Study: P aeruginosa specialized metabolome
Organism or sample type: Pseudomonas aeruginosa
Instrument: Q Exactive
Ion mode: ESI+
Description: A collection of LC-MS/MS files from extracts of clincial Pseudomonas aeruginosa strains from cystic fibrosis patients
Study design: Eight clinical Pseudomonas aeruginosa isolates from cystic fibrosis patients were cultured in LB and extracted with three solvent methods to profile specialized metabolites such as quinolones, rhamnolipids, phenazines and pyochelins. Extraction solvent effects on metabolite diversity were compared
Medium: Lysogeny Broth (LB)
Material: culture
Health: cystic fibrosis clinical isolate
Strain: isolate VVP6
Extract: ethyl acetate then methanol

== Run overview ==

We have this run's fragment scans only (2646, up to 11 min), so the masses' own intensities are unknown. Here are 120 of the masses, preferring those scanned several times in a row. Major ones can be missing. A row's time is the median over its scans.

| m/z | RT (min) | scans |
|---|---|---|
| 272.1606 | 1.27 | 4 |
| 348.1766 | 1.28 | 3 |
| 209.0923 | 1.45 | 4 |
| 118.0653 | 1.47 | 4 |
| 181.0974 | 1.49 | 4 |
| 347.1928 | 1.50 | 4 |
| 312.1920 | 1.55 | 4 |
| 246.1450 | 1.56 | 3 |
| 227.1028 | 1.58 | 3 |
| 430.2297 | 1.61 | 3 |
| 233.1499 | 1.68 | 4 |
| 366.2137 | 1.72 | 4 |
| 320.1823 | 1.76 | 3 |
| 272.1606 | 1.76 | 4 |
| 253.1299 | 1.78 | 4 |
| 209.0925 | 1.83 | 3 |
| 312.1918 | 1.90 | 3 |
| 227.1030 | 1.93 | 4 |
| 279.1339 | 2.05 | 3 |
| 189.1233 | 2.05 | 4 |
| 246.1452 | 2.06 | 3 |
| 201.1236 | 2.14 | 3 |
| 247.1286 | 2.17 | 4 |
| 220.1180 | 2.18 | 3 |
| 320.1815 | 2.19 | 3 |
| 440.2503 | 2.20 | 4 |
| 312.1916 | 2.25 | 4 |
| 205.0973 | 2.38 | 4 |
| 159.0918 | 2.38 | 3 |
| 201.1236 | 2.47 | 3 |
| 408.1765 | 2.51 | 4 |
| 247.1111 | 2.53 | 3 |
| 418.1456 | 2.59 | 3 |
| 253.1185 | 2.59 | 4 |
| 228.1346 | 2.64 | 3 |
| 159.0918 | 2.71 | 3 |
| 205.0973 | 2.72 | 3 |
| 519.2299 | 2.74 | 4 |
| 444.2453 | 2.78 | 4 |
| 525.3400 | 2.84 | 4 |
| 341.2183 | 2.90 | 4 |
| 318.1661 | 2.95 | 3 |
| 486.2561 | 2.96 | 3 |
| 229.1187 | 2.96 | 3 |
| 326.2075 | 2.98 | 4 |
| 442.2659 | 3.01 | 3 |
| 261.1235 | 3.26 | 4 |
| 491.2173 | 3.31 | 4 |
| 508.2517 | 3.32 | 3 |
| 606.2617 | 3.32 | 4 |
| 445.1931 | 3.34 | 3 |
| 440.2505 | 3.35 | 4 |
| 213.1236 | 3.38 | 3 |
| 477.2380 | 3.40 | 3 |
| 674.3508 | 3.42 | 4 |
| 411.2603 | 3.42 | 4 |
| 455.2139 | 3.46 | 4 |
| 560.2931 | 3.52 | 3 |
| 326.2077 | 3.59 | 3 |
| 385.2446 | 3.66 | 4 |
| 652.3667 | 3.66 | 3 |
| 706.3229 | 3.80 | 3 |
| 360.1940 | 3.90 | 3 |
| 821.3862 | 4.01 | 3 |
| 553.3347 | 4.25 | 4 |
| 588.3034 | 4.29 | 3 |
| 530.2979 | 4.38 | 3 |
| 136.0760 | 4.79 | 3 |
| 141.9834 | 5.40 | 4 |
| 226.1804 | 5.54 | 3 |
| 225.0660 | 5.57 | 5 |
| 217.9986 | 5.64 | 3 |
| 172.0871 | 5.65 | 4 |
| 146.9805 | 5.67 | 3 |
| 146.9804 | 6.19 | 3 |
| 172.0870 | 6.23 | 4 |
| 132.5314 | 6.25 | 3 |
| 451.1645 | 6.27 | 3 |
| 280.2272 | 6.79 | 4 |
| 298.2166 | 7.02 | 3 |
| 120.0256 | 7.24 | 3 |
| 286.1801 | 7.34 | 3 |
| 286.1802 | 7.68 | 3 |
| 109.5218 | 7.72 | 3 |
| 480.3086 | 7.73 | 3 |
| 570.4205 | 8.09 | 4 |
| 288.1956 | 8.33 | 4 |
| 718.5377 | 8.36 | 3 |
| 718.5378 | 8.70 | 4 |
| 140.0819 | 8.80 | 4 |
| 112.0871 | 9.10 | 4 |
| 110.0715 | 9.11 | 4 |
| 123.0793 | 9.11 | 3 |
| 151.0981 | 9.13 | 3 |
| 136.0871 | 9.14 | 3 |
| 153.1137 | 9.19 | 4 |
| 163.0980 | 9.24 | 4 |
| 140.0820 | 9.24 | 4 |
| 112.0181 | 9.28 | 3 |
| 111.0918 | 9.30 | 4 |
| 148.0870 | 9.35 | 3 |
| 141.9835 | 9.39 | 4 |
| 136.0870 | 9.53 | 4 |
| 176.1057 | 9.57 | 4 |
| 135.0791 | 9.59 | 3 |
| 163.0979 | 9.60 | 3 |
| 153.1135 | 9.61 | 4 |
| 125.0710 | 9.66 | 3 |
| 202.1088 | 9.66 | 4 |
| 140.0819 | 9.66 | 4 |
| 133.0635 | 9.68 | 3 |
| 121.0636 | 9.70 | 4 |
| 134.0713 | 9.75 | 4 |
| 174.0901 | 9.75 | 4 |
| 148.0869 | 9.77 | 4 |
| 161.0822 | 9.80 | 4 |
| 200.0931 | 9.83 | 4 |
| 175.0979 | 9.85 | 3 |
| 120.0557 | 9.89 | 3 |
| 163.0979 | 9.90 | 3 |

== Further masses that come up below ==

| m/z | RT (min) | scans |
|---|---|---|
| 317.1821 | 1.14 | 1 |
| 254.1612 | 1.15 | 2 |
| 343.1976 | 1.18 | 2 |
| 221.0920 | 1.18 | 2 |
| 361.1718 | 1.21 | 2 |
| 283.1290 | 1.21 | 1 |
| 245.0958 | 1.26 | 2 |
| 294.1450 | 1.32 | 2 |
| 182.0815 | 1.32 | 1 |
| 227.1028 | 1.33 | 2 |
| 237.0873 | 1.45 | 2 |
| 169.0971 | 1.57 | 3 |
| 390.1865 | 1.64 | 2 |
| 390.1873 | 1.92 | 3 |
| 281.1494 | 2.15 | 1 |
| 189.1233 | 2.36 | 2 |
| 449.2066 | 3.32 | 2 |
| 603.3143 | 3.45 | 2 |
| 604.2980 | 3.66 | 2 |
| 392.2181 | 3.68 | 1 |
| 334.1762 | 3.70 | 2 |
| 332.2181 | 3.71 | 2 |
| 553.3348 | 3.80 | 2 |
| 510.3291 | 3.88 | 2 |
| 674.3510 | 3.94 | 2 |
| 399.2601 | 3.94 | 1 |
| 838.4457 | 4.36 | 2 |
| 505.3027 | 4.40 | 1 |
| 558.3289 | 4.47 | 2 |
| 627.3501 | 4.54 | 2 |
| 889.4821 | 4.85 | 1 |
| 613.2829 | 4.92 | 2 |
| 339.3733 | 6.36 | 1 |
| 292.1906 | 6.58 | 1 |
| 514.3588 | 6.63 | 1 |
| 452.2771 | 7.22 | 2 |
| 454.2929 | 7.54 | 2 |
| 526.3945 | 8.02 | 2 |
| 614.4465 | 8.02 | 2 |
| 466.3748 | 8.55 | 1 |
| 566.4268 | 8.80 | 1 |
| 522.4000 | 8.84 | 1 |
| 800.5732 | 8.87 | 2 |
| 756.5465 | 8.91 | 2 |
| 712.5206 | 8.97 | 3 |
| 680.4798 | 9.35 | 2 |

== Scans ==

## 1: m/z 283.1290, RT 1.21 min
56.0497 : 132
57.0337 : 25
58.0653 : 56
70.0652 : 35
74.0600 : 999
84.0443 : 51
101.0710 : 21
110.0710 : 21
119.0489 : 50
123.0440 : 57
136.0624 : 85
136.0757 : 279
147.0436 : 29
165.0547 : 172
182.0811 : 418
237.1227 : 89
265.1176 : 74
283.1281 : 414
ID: [M+H]+ of C13H18N2O5; probably Thr-Tyr, CC(O)C(N)C(=O)NC(Cc1ccc(O)cc1)C(=O)O or a near isomer. Likely class: Carboxylic acids and derivatives.
Peak assignments:
- m/z 56.0497 C3H6N+
- m/z 58.0653 C3H8N+
- m/z 74.0600 C3H8NO+
- m/z 84.0443 C4H6NO+
- m/z 119.0489 C8H7O+
- m/z 123.0440 C7H7O2+
- m/z 136.0757 C8H10NO+
- m/z 165.0547 C9H9O3+
- m/z 182.0811 C9H12NO3+
- m/z 237.1227 C12H17N2O3+
- m/z 265.1176 C13H17N2O4+
- m/z 283.1281 C13H19N2O5+ (precursor)

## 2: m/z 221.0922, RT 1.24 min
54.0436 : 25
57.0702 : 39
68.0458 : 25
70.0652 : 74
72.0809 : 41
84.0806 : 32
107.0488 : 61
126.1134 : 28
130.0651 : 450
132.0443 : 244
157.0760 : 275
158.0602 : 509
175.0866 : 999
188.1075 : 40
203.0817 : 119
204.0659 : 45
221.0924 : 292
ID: [M+H]+ of C11H12N2O3; best candidate, uncertain: Oxindolylalanine, NC(CC1C(=O)Nc2ccccc21)C(=O)O. Likely class: Indoles and derivatives.
Chance of each structure for C11H12N2O3 [M+H]+:
- Oxindolylalanine, NC(CC1C(=O)Nc2ccccc21)C(=O)O, p=0.63
- O=C(O)C1CC2c3ccccc3NOC2N1, p=0.04
- 2-(3-amino-2-oxo-3,4-dihydro-1H-quinolin-4-yl)acetic acid, NC1C(=O)Nc2ccccc2C1CC(=O)O, p=0.04
- O=C(O)C1CC2(O)c3ccccc3NC2N1, p=0.03
- none of these, p=0.26
Peak assignments:
- m/z 70.0652 C4H8N+
- m/z 107.0488 C7H7O+
- m/z 130.0651 C9H8N+
- m/z 132.0443 C8H6NO+
- m/z 157.0760 C10H9N2+
- m/z 158.0602 C10H8NO+
- m/z 175.0866 C10H11N2O+
- m/z 203.0817 C11H11N2O2+
- m/z 204.0659 C11H10NO3+
- m/z 221.0924 C11H13N2O3+ (precursor)

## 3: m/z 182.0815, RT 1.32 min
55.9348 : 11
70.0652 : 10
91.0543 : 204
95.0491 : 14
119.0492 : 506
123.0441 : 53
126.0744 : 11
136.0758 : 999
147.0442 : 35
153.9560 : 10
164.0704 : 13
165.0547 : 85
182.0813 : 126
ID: C9H11NO3, seen as [M+H]+. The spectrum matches Tyrosine, c1cc(CC(N)C(=O)O)ccc1O (MSI level 2). No standard was run, so an isomer is possible. Belongs to Organic acids and derivatives > Carboxylic acids and derivatives.
Peak assignments:
- m/z 91.0543 C7H7+
- m/z 95.0491 C6H7O+
- m/z 119.0492 C8H7O+
- m/z 123.0441 C7H7O2+
- m/z 136.0758 C8H10NO+
- m/z 147.0442 C9H7O2+
- m/z 165.0547 C9H9O3+
- m/z 182.0813 C9H12NO3+ (precursor)

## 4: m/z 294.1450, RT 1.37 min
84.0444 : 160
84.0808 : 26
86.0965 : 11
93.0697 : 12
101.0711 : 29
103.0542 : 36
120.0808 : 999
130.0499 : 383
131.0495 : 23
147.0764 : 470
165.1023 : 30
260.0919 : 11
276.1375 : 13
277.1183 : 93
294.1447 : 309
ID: C14H19N3O4, [M+H]+: Phe-Gln or an isomer (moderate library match). c1ccccc1CC(N)C(=O)NC(CCC(N)=O)C(=O)O. (Organic acids and derivatives > Carboxylic acids and derivatives).
Peak assignments:
- m/z 84.0444 C4H6NO+
- m/z 84.0808 C5H10N+
- m/z 86.0965 C5H12N+
- m/z 101.0711 C4H9N2O+
- m/z 120.0808 C8H10N+
- m/z 130.0499 C5H8NO3+
- m/z 131.0495 C9H7O+
- m/z 147.0764 C5H11N2O3+
- m/z 165.1023 C9H13N2O+
- m/z 277.1183 C14H17N2O4+
- m/z 294.1447 C14H20N3O4+ (precursor)

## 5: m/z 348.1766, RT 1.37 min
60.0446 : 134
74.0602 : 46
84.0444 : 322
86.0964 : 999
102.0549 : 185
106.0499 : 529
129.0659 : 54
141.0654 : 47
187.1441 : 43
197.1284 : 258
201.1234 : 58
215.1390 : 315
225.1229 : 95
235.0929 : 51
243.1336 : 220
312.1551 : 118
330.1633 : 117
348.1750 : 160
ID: Tentatively Glu-Leu-Ser, CC(C)CC(NC(=O)C(N)CCC(=O)O)C(=O)NC(CO)C(=O)O or a related isomer (C14H25N3O7, [M+H]+). Likely class: Polypeptides.
Chance of each structure for C14H25N3O7 [M+H]+:
- Glu-Leu-Ser, CC(C)CC(NC(=O)C(N)CCC(=O)O)C(=O)NC(CO)C(=O)O, p=0.05
- Leu-Glu-Ser, CC(C)CC(N)C(=O)NC(CCC(=O)O)C(=O)NC(CO)C(=O)O, p=0.04
- Ile-Glu-Ser, CCC(C)C(N)C(=O)NC(CCC(=O)O)C(=O)NC(CO)C(=O)O, p=0.04
- none of these, p=0.87
Peak assignments:
- m/z 60.0446 C2H6NO+
- m/z 74.0602 C3H8NO+
- m/z 84.0444 C4H6NO+
- m/z 86.0964 C5H12N+
- m/z 102.0549 C4H8NO2+
- m/z 106.0499 C3H8NO3+
- m/z 129.0659 C5H9N2O2+
- m/z 141.0654 C6H9N2O2+
- m/z 187.1441 C9H19N2O2+
- m/z 197.1284 C10H17N2O2+
- m/z 201.1234 C9H17N2O3+
- m/z 215.1390 C10H19N2O3+
- m/z 225.1229 C11H17N2O3+
- m/z 235.0929 C8H15N2O6+
- m/z 243.1336 C11H19N2O4+
- m/z 312.1551 C14H22N3O5+
- m/z 348.1750 C14H26N3O7+ (precursor)

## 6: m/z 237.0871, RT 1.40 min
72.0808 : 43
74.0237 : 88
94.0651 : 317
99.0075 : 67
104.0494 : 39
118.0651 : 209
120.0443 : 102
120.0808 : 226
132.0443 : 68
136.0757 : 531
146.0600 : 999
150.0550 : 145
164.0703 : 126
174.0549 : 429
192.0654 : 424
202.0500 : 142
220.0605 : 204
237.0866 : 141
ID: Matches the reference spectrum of Formylkynurenine. Formula C11H12N2O4, ion [M+H]+, structure NC(CC(=O)c1ccccc1NC=O)C(=O)O. A positional isomer or stereoisomer could give the same spectrum. (Organooxygen compounds).
Peak assignments:
- m/z 74.0237 C2H4NO2+
- m/z 94.0651 C6H8N+
- m/z 99.0075 C4H3O3+
- m/z 104.0494 C7H6N+
- m/z 118.0651 C8H8N+
- m/z 120.0443 C7H6NO+ from *c1ccccc1NC=O
- m/z 132.0443 C8H6NO+
- m/z 136.0757 C8H10NO+
- m/z 146.0600 C9H8NO+
- m/z 150.0550 C8H8NO2+ from *C(=O)c1ccccc1NC=O
- m/z 164.0703 C9H10NO2+ from *CC(=O)c1ccccc1NC=O
- m/z 174.0549 C10H8NO2+
- m/z 192.0654 C10H10NO3+
- m/z 202.0500 C11H8NO3+
- m/z 220.0605 C11H10NO4+
- m/z 237.0866 C11H13N2O4+ (precursor)

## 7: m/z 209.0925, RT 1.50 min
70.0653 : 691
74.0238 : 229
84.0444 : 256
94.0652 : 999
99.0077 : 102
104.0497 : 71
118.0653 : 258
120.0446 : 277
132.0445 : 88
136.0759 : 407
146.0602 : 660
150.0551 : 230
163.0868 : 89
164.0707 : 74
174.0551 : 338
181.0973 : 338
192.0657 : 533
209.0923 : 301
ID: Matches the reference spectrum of Kynurenine. Formula C10H12N2O3, ion [M+H]+, structure C(C(=O)c1ccccc1N)C(N)C(=O)O. (Organic oxygen compounds > Organooxygen compounds).
Peak assignments:
- m/z 74.0238 C2H4NO2+
- m/z 94.0652 C6H8N+ from *c1ccccc1N
- m/z 99.0077 C4H3O3+
- m/z 104.0497 C7H6N+
- m/z 118.0653 C8H8N+
- m/z 120.0446 C7H6NO+ from *C(=O)c1ccccc1N
- m/z 132.0445 C8H6NO+
- m/z 136.0759 C8H10NO+ from *CC(=O)c1ccccc1N
- m/z 146.0602 C9H8NO+
- m/z 150.0551 C8H8NO2+
- m/z 163.0868 C9H11N2O+
- m/z 164.0707 C9H10NO2+
- m/z 174.0551 C10H8NO2+
- m/z 192.0657 C10H10NO3+
- m/z 209.0923 C10H13N2O3+ (precursor)

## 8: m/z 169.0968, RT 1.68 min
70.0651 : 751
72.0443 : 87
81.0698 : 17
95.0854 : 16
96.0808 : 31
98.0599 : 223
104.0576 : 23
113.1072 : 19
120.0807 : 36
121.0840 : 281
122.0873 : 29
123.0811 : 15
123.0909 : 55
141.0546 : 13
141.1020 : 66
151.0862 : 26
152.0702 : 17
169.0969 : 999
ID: [M+H]+ of C8H12N2O2; best candidate, uncertain: Cyclo(-Ala-Pro), CC1N=C(O)C2CCCN2C1=O. Likely class: Carboxylic acids and derivatives.
Chance of each structure for C8H12N2O2 [M+H]+:
- Cyclo(-Ala-Pro), CC1N=C(O)C2CCCN2C1=O, p=0.69
- none of these, p=0.31
Peak assignments:
- m/z 70.0651 C4H8N+
- m/z 72.0443 C3H6NO+
- m/z 96.0808 C6H10N+
- m/z 98.0599 C5H8NO+
- m/z 141.1020 C7H13N2O+
- m/z 169.0969 C8H13N2O2+ (precursor)

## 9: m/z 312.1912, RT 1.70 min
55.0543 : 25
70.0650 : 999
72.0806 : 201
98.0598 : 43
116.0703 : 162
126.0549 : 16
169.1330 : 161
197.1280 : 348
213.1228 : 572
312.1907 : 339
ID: Putatively Val-pro-pro (C15H25N3O4, [M+H]+): CC(C)C(N)C(=O)N1CCCC1C(=O)N1CCCC1C(=O)O. Class: Polypeptides.
Peak assignments:
- m/z 70.0650 C4H8N+ pyrrolinium (proline/pyrrolidine immonium)
- m/z 72.0806 C4H10N+ valine immonium
- m/z 116.0703 C5H10NO2+ from *N1CCCC1C(=O)O
- m/z 169.1330 C9H17N2O+ from *C1CCCN1C(=O)C(N)C(C)C
- m/z 197.1280 C10H17N2O2+ from *C(=O)C1CCCN1C(=O)C(N)C(C)C
- m/z 213.1228 C10H17N2O3+ from *N1CCCC1C(=O)N1CCCC1C(=O)O
- m/z 312.1907 C15H26N3O4+ (precursor)

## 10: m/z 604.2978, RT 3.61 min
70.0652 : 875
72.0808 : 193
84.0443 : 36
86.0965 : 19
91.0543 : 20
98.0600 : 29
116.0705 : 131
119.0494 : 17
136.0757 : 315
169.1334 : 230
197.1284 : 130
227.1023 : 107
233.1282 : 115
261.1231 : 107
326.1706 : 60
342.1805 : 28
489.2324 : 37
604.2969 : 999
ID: [M+H]+ of C29H41N5O9; probably beta-casochemotide-1, CC(C)C(NC(=O)C1CCCN1C(=O)C(N)Cc1ccc(O)cc1)C(=O)NC(CCC(=O)O)C(=O)N1CCCC1C(=O)O or a near isomer. Likely class: Polypeptides.
Peak assignments:
- m/z 70.0652 C4H8N+
- m/z 72.0808 C4H10N+
- m/z 84.0443 C4H6NO+
- m/z 116.0705 C5H10NO2+
- m/z 136.0757 C8H10NO+
- m/z 169.1334 C9H17N2O+
- m/z 197.1284 C10H17N2O2+
- m/z 227.1023 C10H15N2O4+
- m/z 233.1282 C13H17N2O2+
- m/z 261.1231 C14H17N2O3+
- m/z 326.1706 C15H24N3O5+
- m/z 489.2324 C24H33N4O7+
- m/z 604.2969 C29H42N5O9+ (precursor)

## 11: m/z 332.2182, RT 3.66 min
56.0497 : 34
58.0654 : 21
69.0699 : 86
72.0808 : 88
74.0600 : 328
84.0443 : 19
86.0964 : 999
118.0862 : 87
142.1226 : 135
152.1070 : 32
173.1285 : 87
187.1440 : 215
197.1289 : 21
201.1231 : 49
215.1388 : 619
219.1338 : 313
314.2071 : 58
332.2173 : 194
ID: Tentatively Ile-Thr-Val, CCC(C)C(N)C(=O)NC(C(=O)NC(C(=O)O)C(C)C)C(C)O or a related isomer (C15H29N3O5, [M+H]+). Likely class: Polypeptides.
Chance of each structure for C15H29N3O5 [M+H]+:
- Ile-Thr-Val, CCC(C)C(N)C(=O)NC(C(=O)NC(C(=O)O)C(C)C)C(C)O, p=0.41
- Leu-Thr-Val, CC(C)CC(N)C(=O)NC(C(=O)NC(C(=O)O)C(C)C)C(C)O, p=0.07
- none of these, p=0.52
Peak assignments:
- m/z 69.0699 C5H9+
- m/z 72.0808 C4H10N+
- m/z 74.0600 C3H8NO+
- m/z 86.0964 C5H12N+
- m/z 118.0862 C5H12NO2+
- m/z 142.1226 C8H16NO+
- m/z 173.1285 C8H17N2O2+
- m/z 187.1440 C9H19N2O2+
- m/z 201.1231 C9H17N2O3+
- m/z 215.1388 C10H19N2O3+
- m/z 219.1338 C9H19N2O4+
- m/z 314.2071 C15H28N3O4+
- m/z 332.2173 C15H30N3O5+ (precursor)

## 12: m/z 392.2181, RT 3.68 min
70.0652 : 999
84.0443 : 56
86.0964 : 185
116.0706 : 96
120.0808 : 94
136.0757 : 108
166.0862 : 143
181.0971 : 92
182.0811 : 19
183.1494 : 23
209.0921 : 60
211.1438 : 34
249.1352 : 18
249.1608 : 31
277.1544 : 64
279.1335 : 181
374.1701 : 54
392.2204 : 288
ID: Tentatively Ile-Pro-Tyr, CCC(C)C(N)C(=O)N1CCCC1C(=O)NC(Cc1ccc(O)cc1)C(=O)O or a related isomer (C20H29N3O5, [M+H]+). Likely class: Carboxylic acids and derivatives.
Chance of each structure for C20H29N3O5 [M+H]+:
- Ile-Pro-Tyr, CCC(C)C(N)C(=O)N1CCCC1C(=O)NC(Cc1ccc(O)cc1)C(=O)O, p=0.29
- Leu-Pro-Tyr, CC(C)CC(N)C(=O)N1CCCC1C(=O)NC(Cc1ccc(O)cc1)C(=O)O, p=0.15
- none of these, p=0.56
Peak assignments:
- m/z 70.0652 C4H8N+
- m/z 84.0443 C4H6NO+
- m/z 86.0964 C5H12N+
- m/z 116.0706 C5H10NO2+
- m/z 120.0808 C8H10N+
- m/z 136.0757 C8H10NO+
- m/z 166.0862 C9H12NO2+
- m/z 181.0971 C9H13N2O2+
- m/z 209.0921 C10H13N2O3+
- m/z 277.1544 C15H21N2O3+
- m/z 279.1335 C14H19N2O4+
- m/z 392.2204 C20H30N3O5+ (precursor)

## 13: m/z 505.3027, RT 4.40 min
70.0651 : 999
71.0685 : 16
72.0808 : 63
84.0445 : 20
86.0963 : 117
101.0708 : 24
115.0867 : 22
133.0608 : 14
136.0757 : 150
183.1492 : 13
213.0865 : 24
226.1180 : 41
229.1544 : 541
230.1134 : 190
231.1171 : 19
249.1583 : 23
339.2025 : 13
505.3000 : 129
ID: Tentatively CCC(C)C(NC(=O)C1CCCN1C(=O)C(NC(=O)C(N)Cc1ccc(O)cc1)C(C)CC)C(=O)O or a related isomer (C26H40N4O6, [M+H]+).
Peak assignments:
- m/z 70.0651 C4H8N+
- m/z 72.0808 C4H10N+
- m/z 86.0963 C5H12N+
- m/z 136.0757 C8H10NO+
- m/z 226.1180 C10H16N3O3+
- m/z 229.1544 C11H21N2O3+
- m/z 230.1134 C9H16N3O4+
- m/z 505.3000 C26H41N4O6+ (precursor)

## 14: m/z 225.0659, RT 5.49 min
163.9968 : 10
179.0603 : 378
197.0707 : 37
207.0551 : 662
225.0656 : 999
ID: [M+H]+ of C13H8N2O2, probably phenazine-1-carboxylic acid, O=C(O)c1cccc2nc3ccccc3nc12. Likely class: Diazanaphthalenes.
Chance of each structure for C13H8N2O2 [M+H]+:
- phenazine-1-carboxylic acid, O=C(O)c1cccc2nc3ccccc3nc12, p=0.90
- none of these, p=0.10
Peak assignments:
- m/z 179.0603 C12H7N2+
- m/z 197.0707 C12H9N2O+
- m/z 207.0551 C13H7N2O+
- m/z 225.0656 C13H9N2O2+ (precursor)

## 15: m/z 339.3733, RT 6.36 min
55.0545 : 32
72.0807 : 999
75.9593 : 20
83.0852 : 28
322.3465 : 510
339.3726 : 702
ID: Tentatively N'-[(Z)-octadec-9-enyl]butane-1,4-diamine, CCCCCCCCC=CCCCCCCCCNCCCCN or a related isomer (C22H46N2, [M+H]+). Likely class: Organonitrogen compounds.
Peak assignments:
- m/z 72.0807 C4H10N+
- m/z 322.3465 C22H44N+
- m/z 339.3726 C22H47N2+ (precursor)

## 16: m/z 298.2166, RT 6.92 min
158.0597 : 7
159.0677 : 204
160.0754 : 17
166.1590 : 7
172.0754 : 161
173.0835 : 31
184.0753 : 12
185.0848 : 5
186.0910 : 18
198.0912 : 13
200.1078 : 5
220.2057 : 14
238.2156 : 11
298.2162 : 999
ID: C20H27NO, [M+H]+: CCCCCCCCC=CCc1cc(=O)c2ccccc2[nH]1 or an isomer (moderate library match). The spectrum does not place double bonds or branches.
Peak assignments:
- m/z 158.0597 C10H8NO+
- m/z 159.0677 C10H9NO+•
- m/z 160.0754 C10H10NO+
- m/z 172.0754 C11H10NO+
- m/z 173.0835 C11H11NO+•
- m/z 184.0753 C12H10NO+
- m/z 186.0910 C12H12NO+
- m/z 198.0912 C13H12NO+
- m/z 200.1078 C13H14NO+
- m/z 298.2162 C20H28NO+ (precursor)

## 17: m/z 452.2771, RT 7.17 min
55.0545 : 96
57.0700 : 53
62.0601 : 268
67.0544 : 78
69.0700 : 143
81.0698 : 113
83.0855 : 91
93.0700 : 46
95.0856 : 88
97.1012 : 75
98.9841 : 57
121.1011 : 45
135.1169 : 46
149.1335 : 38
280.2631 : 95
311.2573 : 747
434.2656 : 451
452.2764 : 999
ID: Lipid: LPE 16:1 (C21H42NO7P, [M+H]+).
Peak assignments:
- m/z 55.0545 C4H7+
- m/z 57.0700 C4H9+
- m/z 62.0601 C2H8NO+
- m/z 67.0544 C5H7+
- m/z 69.0700 C5H9+
- m/z 81.0698 C6H9+
- m/z 83.0855 C6H11+
- m/z 93.0700 C7H9+
- m/z 95.0856 C7H11+
- m/z 97.1012 C7H13+
- m/z 98.9841 H4O4P+
- m/z 121.1011 C9H13+
- m/z 135.1169 C10H15+
- m/z 280.2631 C18H34NO+
- m/z 311.2573 C19H35O3+
- m/z 434.2656 C21H41NO6P+
- m/z 452.2764 C21H43NO7P+ (precursor)

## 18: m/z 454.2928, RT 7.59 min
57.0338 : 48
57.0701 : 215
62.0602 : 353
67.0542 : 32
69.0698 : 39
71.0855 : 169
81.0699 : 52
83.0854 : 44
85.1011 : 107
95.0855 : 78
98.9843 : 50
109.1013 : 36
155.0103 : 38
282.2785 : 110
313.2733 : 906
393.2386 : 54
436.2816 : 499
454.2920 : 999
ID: lysophosphatidylethanolamine; LPE 16:0; C21H44NO7P; [M+H]+. The spectrum gives chain length, not branching or attachment site.
Peak assignments:
- m/z 57.0338 C3H5O+
- m/z 57.0701 C4H9+
- m/z 62.0602 C2H8NO+
- m/z 69.0698 C5H9+
- m/z 71.0855 C5H11+
- m/z 81.0699 C6H9+
- m/z 83.0854 C6H11+
- m/z 85.1011 C6H13+
- m/z 95.0855 C7H11+
- m/z 98.9843 H4O4P+
- m/z 155.0103 C3H8O5P+
- m/z 282.2785 C18H36NO+
- m/z 313.2733 C19H37O3+
- m/z 393.2386 C19H38O6P+
- m/z 436.2816 C21H43NO6P+
- m/z 454.2920 C21H45NO7P+ (precursor)

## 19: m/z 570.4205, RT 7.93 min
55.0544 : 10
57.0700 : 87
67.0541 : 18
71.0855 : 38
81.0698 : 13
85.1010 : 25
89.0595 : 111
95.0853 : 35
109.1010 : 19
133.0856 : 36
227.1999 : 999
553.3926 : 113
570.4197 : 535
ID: [M+NH4]+ of C28H56O10; probably CCCCCCCCCCCC(=O)OCCOCCOCCOCCOCCOCCOCCOCCO or a near isomer. Likely class: Fatty Acyls.
Peak assignments:
- m/z 57.0700 C4H9+
- m/z 89.0595 C4H9O2+
- m/z 227.1999 C14H27O2+
- m/z 553.3926 C28H57O10+
- m/z 570.4197 C28H60NO10+ (precursor)

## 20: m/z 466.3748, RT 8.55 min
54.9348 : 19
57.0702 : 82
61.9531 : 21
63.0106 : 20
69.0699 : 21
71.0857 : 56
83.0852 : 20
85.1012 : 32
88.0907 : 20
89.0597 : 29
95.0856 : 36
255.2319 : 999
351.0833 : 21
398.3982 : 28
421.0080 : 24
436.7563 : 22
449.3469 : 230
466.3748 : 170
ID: Tentatively CCCCCCCCCCCCCC(=O)OCCOCCOCCOCCOCCO or a related isomer (C24H48O7, [M+NH4]+). Likely class: Fatty Acyls.
Peak assignments:
- m/z 57.0702 C4H9+
- m/z 71.0857 C5H11+
- m/z 255.2319 C16H31O2+
- m/z 449.3469 C24H49O7+
- m/z 466.3748 C24H52NO7+ (precursor)

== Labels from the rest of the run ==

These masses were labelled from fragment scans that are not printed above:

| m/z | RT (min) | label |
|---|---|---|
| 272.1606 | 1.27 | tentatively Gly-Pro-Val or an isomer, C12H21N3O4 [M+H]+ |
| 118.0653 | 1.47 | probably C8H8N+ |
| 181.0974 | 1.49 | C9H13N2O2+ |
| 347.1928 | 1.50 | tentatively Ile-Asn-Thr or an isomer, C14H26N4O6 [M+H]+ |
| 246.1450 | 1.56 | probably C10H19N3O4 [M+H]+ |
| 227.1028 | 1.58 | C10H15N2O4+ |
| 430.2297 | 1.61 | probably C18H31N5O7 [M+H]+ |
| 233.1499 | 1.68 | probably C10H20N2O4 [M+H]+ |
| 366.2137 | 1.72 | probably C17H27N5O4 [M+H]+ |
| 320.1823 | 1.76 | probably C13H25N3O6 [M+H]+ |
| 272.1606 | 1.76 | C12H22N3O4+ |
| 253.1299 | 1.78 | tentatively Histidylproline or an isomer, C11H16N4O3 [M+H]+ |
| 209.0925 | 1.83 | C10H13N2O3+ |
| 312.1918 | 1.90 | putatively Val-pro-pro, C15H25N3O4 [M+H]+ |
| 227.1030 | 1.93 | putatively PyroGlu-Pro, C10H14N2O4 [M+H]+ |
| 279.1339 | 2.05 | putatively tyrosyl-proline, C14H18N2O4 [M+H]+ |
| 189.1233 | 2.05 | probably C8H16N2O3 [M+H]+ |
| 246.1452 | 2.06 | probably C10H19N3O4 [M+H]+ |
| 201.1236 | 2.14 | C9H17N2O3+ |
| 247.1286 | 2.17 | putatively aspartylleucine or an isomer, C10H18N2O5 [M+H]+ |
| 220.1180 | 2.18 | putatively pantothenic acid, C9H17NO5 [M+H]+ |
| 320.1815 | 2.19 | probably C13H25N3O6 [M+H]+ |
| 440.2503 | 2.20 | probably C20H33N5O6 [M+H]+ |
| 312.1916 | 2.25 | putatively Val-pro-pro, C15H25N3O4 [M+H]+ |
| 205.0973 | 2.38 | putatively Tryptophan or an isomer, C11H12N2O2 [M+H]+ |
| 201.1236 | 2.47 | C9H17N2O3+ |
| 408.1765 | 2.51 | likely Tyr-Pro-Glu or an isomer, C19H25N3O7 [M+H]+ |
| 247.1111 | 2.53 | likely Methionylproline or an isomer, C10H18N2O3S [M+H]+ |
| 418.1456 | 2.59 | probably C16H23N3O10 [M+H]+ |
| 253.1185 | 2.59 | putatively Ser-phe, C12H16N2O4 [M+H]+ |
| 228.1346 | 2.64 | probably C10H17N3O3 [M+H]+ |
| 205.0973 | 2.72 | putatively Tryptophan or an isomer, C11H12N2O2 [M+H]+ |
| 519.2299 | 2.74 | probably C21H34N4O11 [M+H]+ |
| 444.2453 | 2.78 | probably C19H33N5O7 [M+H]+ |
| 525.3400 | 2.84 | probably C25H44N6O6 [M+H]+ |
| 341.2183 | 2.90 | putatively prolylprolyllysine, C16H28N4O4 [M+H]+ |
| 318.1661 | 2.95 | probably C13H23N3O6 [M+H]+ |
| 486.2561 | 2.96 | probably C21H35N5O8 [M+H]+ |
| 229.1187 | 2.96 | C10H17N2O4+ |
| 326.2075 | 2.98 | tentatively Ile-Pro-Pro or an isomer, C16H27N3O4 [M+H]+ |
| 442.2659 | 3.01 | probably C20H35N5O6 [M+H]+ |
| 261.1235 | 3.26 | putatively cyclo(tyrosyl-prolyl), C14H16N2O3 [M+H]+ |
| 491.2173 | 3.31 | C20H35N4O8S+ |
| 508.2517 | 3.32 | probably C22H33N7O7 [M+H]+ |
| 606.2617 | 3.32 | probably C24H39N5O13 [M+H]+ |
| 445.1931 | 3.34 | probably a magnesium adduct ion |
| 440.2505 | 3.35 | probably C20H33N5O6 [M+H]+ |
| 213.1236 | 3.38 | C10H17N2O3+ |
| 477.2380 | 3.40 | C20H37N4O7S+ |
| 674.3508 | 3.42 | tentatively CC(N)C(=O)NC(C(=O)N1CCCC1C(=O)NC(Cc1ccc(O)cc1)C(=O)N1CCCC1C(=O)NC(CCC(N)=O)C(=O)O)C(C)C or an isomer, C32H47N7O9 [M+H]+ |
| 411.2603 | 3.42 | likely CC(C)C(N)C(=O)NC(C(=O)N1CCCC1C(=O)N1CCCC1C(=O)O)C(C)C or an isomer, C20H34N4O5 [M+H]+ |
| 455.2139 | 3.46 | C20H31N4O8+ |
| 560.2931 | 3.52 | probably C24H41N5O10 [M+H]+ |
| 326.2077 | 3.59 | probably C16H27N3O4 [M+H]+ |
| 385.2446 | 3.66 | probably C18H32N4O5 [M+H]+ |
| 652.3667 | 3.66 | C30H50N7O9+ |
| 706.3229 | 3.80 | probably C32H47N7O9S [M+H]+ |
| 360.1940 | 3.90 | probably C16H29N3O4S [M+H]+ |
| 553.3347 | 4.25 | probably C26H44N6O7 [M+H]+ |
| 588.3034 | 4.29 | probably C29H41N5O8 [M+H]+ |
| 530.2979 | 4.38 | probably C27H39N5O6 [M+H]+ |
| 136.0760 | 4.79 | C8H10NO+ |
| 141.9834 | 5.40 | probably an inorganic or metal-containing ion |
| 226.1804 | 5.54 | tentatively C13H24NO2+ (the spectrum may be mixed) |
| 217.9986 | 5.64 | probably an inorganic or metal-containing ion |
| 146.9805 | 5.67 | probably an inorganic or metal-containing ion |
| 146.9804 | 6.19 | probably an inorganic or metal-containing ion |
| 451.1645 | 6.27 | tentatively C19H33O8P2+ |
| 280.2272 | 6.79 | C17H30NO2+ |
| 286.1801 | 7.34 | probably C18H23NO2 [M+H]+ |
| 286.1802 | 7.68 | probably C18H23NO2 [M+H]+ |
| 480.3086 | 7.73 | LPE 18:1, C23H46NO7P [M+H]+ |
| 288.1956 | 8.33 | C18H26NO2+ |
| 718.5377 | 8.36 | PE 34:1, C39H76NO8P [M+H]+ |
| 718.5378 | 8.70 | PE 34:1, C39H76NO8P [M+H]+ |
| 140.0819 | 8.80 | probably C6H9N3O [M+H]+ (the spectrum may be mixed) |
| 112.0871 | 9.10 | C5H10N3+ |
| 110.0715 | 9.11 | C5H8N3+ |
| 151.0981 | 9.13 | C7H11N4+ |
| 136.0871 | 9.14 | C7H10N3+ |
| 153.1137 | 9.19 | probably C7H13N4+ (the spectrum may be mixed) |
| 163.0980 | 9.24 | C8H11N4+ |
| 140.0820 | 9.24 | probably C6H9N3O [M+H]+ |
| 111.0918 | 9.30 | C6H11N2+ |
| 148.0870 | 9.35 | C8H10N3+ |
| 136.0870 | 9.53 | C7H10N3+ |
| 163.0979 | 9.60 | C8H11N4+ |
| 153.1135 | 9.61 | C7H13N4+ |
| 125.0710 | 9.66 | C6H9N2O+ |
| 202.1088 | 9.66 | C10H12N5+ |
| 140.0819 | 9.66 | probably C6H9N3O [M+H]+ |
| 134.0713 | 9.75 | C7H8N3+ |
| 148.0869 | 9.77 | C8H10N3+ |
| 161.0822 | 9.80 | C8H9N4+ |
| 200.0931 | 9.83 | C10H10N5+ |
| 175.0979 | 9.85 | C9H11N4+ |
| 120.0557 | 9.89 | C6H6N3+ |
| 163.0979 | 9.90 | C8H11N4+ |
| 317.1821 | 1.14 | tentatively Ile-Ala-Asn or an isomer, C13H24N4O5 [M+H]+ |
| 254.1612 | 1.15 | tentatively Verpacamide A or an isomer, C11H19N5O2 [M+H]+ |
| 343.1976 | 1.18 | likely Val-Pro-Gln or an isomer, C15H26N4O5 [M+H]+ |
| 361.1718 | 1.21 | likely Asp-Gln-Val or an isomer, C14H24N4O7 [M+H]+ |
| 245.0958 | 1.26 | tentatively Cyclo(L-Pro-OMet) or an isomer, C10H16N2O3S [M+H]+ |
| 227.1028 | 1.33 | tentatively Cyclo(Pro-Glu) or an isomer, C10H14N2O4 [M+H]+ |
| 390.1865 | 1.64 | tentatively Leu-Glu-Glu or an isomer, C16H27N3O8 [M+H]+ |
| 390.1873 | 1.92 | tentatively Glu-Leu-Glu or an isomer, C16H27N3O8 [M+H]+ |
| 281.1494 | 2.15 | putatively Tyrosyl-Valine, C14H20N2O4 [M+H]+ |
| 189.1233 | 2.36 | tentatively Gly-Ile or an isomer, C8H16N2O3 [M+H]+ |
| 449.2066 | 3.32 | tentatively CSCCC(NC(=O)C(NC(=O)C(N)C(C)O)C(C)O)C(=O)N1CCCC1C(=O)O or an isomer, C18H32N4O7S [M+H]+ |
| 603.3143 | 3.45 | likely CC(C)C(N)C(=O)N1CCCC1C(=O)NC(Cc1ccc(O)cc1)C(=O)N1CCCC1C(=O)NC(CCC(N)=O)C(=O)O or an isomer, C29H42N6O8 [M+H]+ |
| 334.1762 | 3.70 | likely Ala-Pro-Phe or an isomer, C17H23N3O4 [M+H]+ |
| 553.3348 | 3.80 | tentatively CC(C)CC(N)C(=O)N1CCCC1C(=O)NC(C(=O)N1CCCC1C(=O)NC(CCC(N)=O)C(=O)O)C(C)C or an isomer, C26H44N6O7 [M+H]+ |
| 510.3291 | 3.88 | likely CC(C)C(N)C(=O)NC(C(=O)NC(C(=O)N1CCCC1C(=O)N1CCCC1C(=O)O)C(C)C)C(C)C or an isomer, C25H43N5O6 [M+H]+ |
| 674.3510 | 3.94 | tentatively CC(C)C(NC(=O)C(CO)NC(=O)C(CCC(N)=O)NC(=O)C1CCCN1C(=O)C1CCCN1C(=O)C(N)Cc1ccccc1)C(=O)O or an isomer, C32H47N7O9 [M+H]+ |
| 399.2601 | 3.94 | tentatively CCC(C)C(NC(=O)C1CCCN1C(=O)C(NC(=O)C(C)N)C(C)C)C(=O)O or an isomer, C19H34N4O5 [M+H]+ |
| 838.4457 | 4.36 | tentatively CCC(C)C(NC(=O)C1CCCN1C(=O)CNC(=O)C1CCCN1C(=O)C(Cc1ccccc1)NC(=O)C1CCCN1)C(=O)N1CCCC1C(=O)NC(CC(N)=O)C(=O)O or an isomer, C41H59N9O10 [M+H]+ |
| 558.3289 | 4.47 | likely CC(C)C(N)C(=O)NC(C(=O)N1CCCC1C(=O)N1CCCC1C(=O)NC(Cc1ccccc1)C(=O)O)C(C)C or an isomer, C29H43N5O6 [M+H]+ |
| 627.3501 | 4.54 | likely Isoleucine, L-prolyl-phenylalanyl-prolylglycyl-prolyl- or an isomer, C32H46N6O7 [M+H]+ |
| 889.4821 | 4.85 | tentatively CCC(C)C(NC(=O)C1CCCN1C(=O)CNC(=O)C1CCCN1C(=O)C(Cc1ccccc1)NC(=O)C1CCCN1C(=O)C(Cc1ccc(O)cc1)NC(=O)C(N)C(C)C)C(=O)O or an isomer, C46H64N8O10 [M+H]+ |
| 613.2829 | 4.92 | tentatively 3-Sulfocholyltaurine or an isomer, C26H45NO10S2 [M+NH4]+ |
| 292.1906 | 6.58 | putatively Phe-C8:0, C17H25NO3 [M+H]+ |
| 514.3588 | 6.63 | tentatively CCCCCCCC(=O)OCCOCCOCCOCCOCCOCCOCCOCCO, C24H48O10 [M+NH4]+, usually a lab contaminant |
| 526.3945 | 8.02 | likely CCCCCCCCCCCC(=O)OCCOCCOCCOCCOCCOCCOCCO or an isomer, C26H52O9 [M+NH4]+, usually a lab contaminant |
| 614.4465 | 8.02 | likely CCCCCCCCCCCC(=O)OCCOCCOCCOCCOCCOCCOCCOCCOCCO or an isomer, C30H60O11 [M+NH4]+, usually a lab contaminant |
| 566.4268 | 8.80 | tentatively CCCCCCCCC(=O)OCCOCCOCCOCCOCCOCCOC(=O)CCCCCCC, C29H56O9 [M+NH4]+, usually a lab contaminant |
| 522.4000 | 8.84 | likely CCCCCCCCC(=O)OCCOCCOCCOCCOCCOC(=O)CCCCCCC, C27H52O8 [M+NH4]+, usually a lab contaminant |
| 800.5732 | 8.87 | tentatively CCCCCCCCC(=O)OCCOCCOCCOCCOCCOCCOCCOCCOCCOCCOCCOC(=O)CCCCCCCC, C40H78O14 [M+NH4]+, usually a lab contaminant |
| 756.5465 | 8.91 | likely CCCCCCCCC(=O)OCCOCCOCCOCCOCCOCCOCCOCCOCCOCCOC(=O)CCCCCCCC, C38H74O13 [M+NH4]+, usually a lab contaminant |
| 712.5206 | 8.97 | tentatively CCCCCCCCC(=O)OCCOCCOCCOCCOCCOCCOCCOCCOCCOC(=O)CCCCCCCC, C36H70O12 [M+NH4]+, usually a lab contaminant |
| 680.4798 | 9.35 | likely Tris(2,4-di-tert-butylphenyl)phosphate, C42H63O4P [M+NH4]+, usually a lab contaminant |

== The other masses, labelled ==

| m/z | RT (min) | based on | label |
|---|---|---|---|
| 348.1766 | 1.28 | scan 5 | tentatively Glu-Leu-Ser or an isomer, C14H25N3O7 [M+H]+ |
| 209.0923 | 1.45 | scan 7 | putatively Kynurenine, C10H12N2O3 [M+H]+ |
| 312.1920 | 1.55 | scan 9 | putatively Val-pro-pro, C15H25N3O4 [M+H]+ |
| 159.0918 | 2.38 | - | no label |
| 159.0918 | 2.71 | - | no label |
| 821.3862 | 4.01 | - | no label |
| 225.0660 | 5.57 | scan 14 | likely phenazine-1-carboxylic acid, C13H8N2O2 [M+H]+ |
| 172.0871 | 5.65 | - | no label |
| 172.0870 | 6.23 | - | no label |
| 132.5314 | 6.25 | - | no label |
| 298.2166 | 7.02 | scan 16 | tentatively CCCCCCCCC=CCc1cc(=O)c2ccccc2[nH]1 or an isomer, C20H27NO [M+H]+ |
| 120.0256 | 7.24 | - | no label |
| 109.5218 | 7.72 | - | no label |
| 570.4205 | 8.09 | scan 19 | likely CCCCCCCCCCCC(=O)OCCOCCOCCOCCOCCOCCOCCOCCO or an isomer, C28H56O10 [M+NH4]+, usually a lab contaminant |
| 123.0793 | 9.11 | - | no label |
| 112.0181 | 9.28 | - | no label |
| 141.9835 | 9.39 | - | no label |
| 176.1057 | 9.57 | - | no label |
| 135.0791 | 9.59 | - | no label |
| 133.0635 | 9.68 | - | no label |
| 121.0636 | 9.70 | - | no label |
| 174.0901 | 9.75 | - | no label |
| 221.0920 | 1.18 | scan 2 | tentatively Oxindolylalanine, C11H12N2O3 [M+H]+ |
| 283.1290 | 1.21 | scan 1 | likely Thr-Tyr or an isomer, C13H18N2O5 [M+H]+ |
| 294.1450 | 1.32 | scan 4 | tentatively Phe-Gln or an isomer, C14H19N3O4 [M+H]+ |
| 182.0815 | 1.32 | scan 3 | putatively Tyrosine, C9H11NO3 [M+H]+ |
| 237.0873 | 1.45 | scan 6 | putatively Formylkynurenine, C11H12N2O4 [M+H]+ |
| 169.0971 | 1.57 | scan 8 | tentatively Cyclo(-Ala-Pro), C8H12N2O2 [M+H]+ |
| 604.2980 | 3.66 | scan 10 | likely beta-casochemotide-1 or an isomer, C29H41N5O9 [M+H]+ |
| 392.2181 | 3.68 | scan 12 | tentatively Ile-Pro-Tyr or an isomer, C20H29N3O5 [M+H]+ |
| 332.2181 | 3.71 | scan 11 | tentatively Ile-Thr-Val or an isomer, C15H29N3O5 [M+H]+ |
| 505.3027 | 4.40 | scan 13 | tentatively CCC(C)C(NC(=O)C1CCCN1C(=O)C(NC(=O)C(N)Cc1ccc(O)cc1)C(C)CC)C(=O)O or an isomer, C26H40N4O6 [M+H]+ |
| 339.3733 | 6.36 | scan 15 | tentatively N'-[(Z)-octadec-9-enyl]butane-1,4-diamine or an isomer, C22H46N2 [M+H]+ |
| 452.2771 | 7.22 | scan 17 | LPE 16:1, C21H42NO7P [M+H]+ |
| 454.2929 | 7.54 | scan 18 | LPE 16:0, C21H44NO7P [M+H]+ |
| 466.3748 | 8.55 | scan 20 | tentatively CCCCCCCCCCCCCC(=O)OCCOCCOCCOCCOCCO or an isomer, C24H48O7 [M+NH4]+, usually a lab contaminant |

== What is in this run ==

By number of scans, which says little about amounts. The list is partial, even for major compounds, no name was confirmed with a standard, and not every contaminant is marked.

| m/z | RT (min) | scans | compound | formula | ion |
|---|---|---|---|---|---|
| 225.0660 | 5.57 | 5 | likely phenazine-1-carboxylic acid | C13H8N2O2 | [M+H]+ |
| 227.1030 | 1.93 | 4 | putatively PyroGlu-Pro | C10H14N2O4 | [M+H]+ |
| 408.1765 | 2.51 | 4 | likely Tyr-Pro-Glu or an isomer | C19H25N3O7 | [M+H]+ |
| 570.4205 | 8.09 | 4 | likely CCCCCCCCCCCC(=O)OCCOCCOCCOCCOCCOCCOCCOCCO or an isomer, usually a lab contaminant | C28H56O10 | [M+NH4]+ |
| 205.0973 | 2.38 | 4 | putatively Tryptophan or an isomer | C11H12N2O2 | [M+H]+ |
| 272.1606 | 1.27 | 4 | tentatively Gly-Pro-Val or an isomer | C12H21N3O4 | [M+H]+ |
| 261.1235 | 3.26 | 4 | putatively cyclo(tyrosyl-prolyl) | C14H16N2O3 | [M+H]+ |
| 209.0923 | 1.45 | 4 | putatively Kynurenine | C10H12N2O3 | [M+H]+ |
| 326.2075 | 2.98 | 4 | tentatively Ile-Pro-Pro or an isomer | C16H27N3O4 | [M+H]+ |
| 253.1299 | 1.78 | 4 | tentatively Histidylproline or an isomer | C11H16N4O3 | [M+H]+ |
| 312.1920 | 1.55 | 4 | putatively Val-pro-pro | C15H25N3O4 | [M+H]+ |
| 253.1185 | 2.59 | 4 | putatively Ser-phe | C12H16N2O4 | [M+H]+ |
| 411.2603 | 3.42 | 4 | likely CC(C)C(N)C(=O)NC(C(=O)N1CCCC1C(=O)N1CCCC1C(=O)O)C(C)C or an isomer | C20H34N4O5 | [M+H]+ |
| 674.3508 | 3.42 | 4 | tentatively CC(N)C(=O)NC(C(=O)N1CCCC1C(=O)NC(Cc1ccc(O)cc1)C(=O)N1CCCC1C(=O)NC(CCC(N)=O)C(=O)O)C(C)C or an isomer | C32H47N7O9 | [M+H]+ |
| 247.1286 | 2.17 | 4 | putatively aspartylleucine or an isomer | C10H18N2O5 | [M+H]+ |
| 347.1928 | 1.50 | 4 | tentatively Ile-Asn-Thr or an isomer | C14H26N4O6 | [M+H]+ |
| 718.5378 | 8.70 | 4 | PE 34:1 | C39H76NO8P | [M+H]+ |
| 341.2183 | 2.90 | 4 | putatively prolylprolyllysine | C16H28N4O4 | [M+H]+ |
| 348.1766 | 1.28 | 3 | tentatively Glu-Leu-Ser or an isomer | C14H25N3O7 | [M+H]+ |
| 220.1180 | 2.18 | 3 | putatively pantothenic acid | C9H17NO5 | [M+H]+ |
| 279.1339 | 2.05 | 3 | putatively tyrosyl-proline | C14H18N2O4 | [M+H]+ |
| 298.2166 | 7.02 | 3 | tentatively CCCCCCCCC=CCc1cc(=O)c2ccccc2[nH]1 or an isomer | C20H27NO | [M+H]+ |
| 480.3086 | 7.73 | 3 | LPE 18:1 | C23H46NO7P | [M+H]+ |
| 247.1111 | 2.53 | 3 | likely Methionylproline or an isomer | C10H18N2O3S | [M+H]+ |
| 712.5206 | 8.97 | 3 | tentatively CCCCCCCCC(=O)OCCOCCOCCOCCOCCOCCOCCOCCOCCOC(=O)CCCCCCCC, usually a lab contaminant | C36H70O12 | [M+NH4]+ |
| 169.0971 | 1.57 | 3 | tentatively Cyclo(-Ala-Pro) | C8H12N2O2 | [M+H]+ |
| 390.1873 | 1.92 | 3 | tentatively Glu-Leu-Glu or an isomer | C16H27N3O8 | [M+H]+ |
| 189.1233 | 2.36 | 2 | tentatively Gly-Ile or an isomer | C8H16N2O3 | [M+H]+ |
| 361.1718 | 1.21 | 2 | likely Asp-Gln-Val or an isomer | C14H24N4O7 | [M+H]+ |
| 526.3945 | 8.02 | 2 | likely CCCCCCCCCCCC(=O)OCCOCCOCCOCCOCCOCCOCCO or an isomer, usually a lab contaminant | C26H52O9 | [M+NH4]+ |
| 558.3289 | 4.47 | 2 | likely CC(C)C(N)C(=O)NC(C(=O)N1CCCC1C(=O)N1CCCC1C(=O)NC(Cc1ccccc1)C(=O)O)C(C)C or an isomer | C29H43N5O6 | [M+H]+ |
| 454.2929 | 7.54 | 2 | LPE 16:0 | C21H44NO7P | [M+H]+ |
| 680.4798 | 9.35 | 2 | likely Tris(2,4-di-tert-butylphenyl)phosphate, usually a lab contaminant | C42H63O4P | [M+NH4]+ |
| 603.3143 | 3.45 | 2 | likely CC(C)C(N)C(=O)N1CCCC1C(=O)NC(Cc1ccc(O)cc1)C(=O)N1CCCC1C(=O)NC(CCC(N)=O)C(=O)O or an isomer | C29H42N6O8 | [M+H]+ |
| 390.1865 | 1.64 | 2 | tentatively Leu-Glu-Glu or an isomer | C16H27N3O8 | [M+H]+ |
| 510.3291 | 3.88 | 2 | likely CC(C)C(N)C(=O)NC(C(=O)NC(C(=O)N1CCCC1C(=O)N1CCCC1C(=O)O)C(C)C)C(C)C or an isomer | C25H43N5O6 | [M+H]+ |
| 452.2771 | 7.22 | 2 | LPE 16:1 | C21H42NO7P | [M+H]+ |
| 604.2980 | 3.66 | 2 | likely beta-casochemotide-1 or an isomer | C29H41N5O9 | [M+H]+ |
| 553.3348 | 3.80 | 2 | tentatively CC(C)CC(N)C(=O)N1CCCC1C(=O)NC(C(=O)N1CCCC1C(=O)NC(CCC(N)=O)C(=O)O)C(C)C or an isomer | C26H44N6O7 | [M+H]+ |
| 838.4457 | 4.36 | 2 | tentatively CCC(C)C(NC(=O)C1CCCN1C(=O)CNC(=O)C1CCCN1C(=O)C(Cc1ccccc1)NC(=O)C1CCCN1)C(=O)N1CCCC1C(=O)NC(CC(N)=O)C(=O)O or an isomer | C41H59N9O10 | [M+H]+ |
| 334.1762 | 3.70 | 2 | likely Ala-Pro-Phe or an isomer | C17H23N3O4 | [M+H]+ |
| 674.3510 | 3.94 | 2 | tentatively CC(C)C(NC(=O)C(CO)NC(=O)C(CCC(N)=O)NC(=O)C1CCCN1C(=O)C1CCCN1C(=O)C(N)Cc1ccccc1)C(=O)O or an isomer | C32H47N7O9 | [M+H]+ |
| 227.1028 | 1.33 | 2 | tentatively Cyclo(Pro-Glu) or an isomer | C10H14N2O4 | [M+H]+ |
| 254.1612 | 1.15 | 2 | tentatively Verpacamide A or an isomer | C11H19N5O2 | [M+H]+ |
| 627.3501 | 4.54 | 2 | likely Isoleucine, L-prolyl-phenylalanyl-prolylglycyl-prolyl- or an isomer | C32H46N6O7 | [M+H]+ |
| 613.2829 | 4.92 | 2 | tentatively 3-Sulfocholyltaurine or an isomer | C26H45NO10S2 | [M+NH4]+ |
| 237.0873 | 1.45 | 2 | putatively Formylkynurenine | C11H12N2O4 | [M+H]+ |
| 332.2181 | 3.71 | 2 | tentatively Ile-Thr-Val or an isomer | C15H29N3O5 | [M+H]+ |
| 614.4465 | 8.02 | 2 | likely CCCCCCCCCCCC(=O)OCCOCCOCCOCCOCCOCCOCCOCCOCCO or an isomer, usually a lab contaminant | C30H60O11 | [M+NH4]+ |
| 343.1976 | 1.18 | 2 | likely Val-Pro-Gln or an isomer | C15H26N4O5 | [M+H]+ |
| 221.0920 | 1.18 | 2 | tentatively Oxindolylalanine | C11H12N2O3 | [M+H]+ |
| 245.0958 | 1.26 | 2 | tentatively Cyclo(L-Pro-OMet) or an isomer | C10H16N2O3S | [M+H]+ |
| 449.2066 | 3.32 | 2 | tentatively CSCCC(NC(=O)C(NC(=O)C(N)C(C)O)C(C)O)C(=O)N1CCCC1C(=O)O or an isomer | C18H32N4O7S | [M+H]+ |
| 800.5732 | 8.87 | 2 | tentatively CCCCCCCCC(=O)OCCOCCOCCOCCOCCOCCOCCOCCOCCOCCOCCOC(=O)CCCCCCCC, usually a lab contaminant | C40H78O14 | [M+NH4]+ |
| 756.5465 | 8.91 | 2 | likely CCCCCCCCC(=O)OCCOCCOCCOCCOCCOCCOCCOCCOCCOCCOC(=O)CCCCCCCC, usually a lab contaminant | C38H74O13 | [M+NH4]+ |
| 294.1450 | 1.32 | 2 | tentatively Phe-Gln or an isomer | C14H19N3O4 | [M+H]+ |
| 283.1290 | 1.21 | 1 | likely Thr-Tyr or an isomer | C13H18N2O5 | [M+H]+ |
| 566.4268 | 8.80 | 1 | tentatively CCCCCCCCC(=O)OCCOCCOCCOCCOCCOCCOC(=O)CCCCCCC, usually a lab contaminant | C29H56O9 | [M+NH4]+ |
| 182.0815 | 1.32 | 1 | putatively Tyrosine | C9H11NO3 | [M+H]+ |
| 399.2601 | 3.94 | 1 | tentatively CCC(C)C(NC(=O)C1CCCN1C(=O)C(NC(=O)C(C)N)C(C)C)C(=O)O or an isomer | C19H34N4O5 | [M+H]+ |
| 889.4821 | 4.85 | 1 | tentatively CCC(C)C(NC(=O)C1CCCN1C(=O)CNC(=O)C1CCCN1C(=O)C(Cc1ccccc1)NC(=O)C1CCCN1C(=O)C(Cc1ccc(O)cc1)NC(=O)C(N)C(C)C)C(=O)O or an isomer | C46H64N8O10 | [M+H]+ |
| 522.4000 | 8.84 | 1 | likely CCCCCCCCC(=O)OCCOCCOCCOCCOCCOC(=O)CCCCCCC, usually a lab contaminant | C27H52O8 | [M+NH4]+ |
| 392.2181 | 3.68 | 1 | tentatively Ile-Pro-Tyr or an isomer | C20H29N3O5 | [M+H]+ |
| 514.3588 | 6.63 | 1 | tentatively CCCCCCCC(=O)OCCOCCOCCOCCOCCOCCOCCOCCO, usually a lab contaminant | C24H48O10 | [M+NH4]+ |
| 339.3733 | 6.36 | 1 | tentatively N'-[(Z)-octadec-9-enyl]butane-1,4-diamine or an isomer | C22H46N2 | [M+H]+ |
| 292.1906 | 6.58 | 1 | putatively Phe-C8:0 | C17H25NO3 | [M+H]+ |
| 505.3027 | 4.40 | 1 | tentatively CCC(C)C(NC(=O)C1CCCN1C(=O)C(NC(=O)C(N)Cc1ccc(O)cc1)C(C)CC)C(=O)O or an isomer | C26H40N4O6 | [M+H]+ |
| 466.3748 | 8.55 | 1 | tentatively CCCCCCCCCCCCCC(=O)OCCOCCOCCOCCOCCO or an isomer, usually a lab contaminant | C24H48O7 | [M+NH4]+ |
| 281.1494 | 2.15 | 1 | putatively Tyrosyl-Valine | C14H20N2O4 | [M+H]+ |
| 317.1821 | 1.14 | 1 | tentatively Ile-Ala-Asn or an isomer | C13H24N4O5 | [M+H]+ |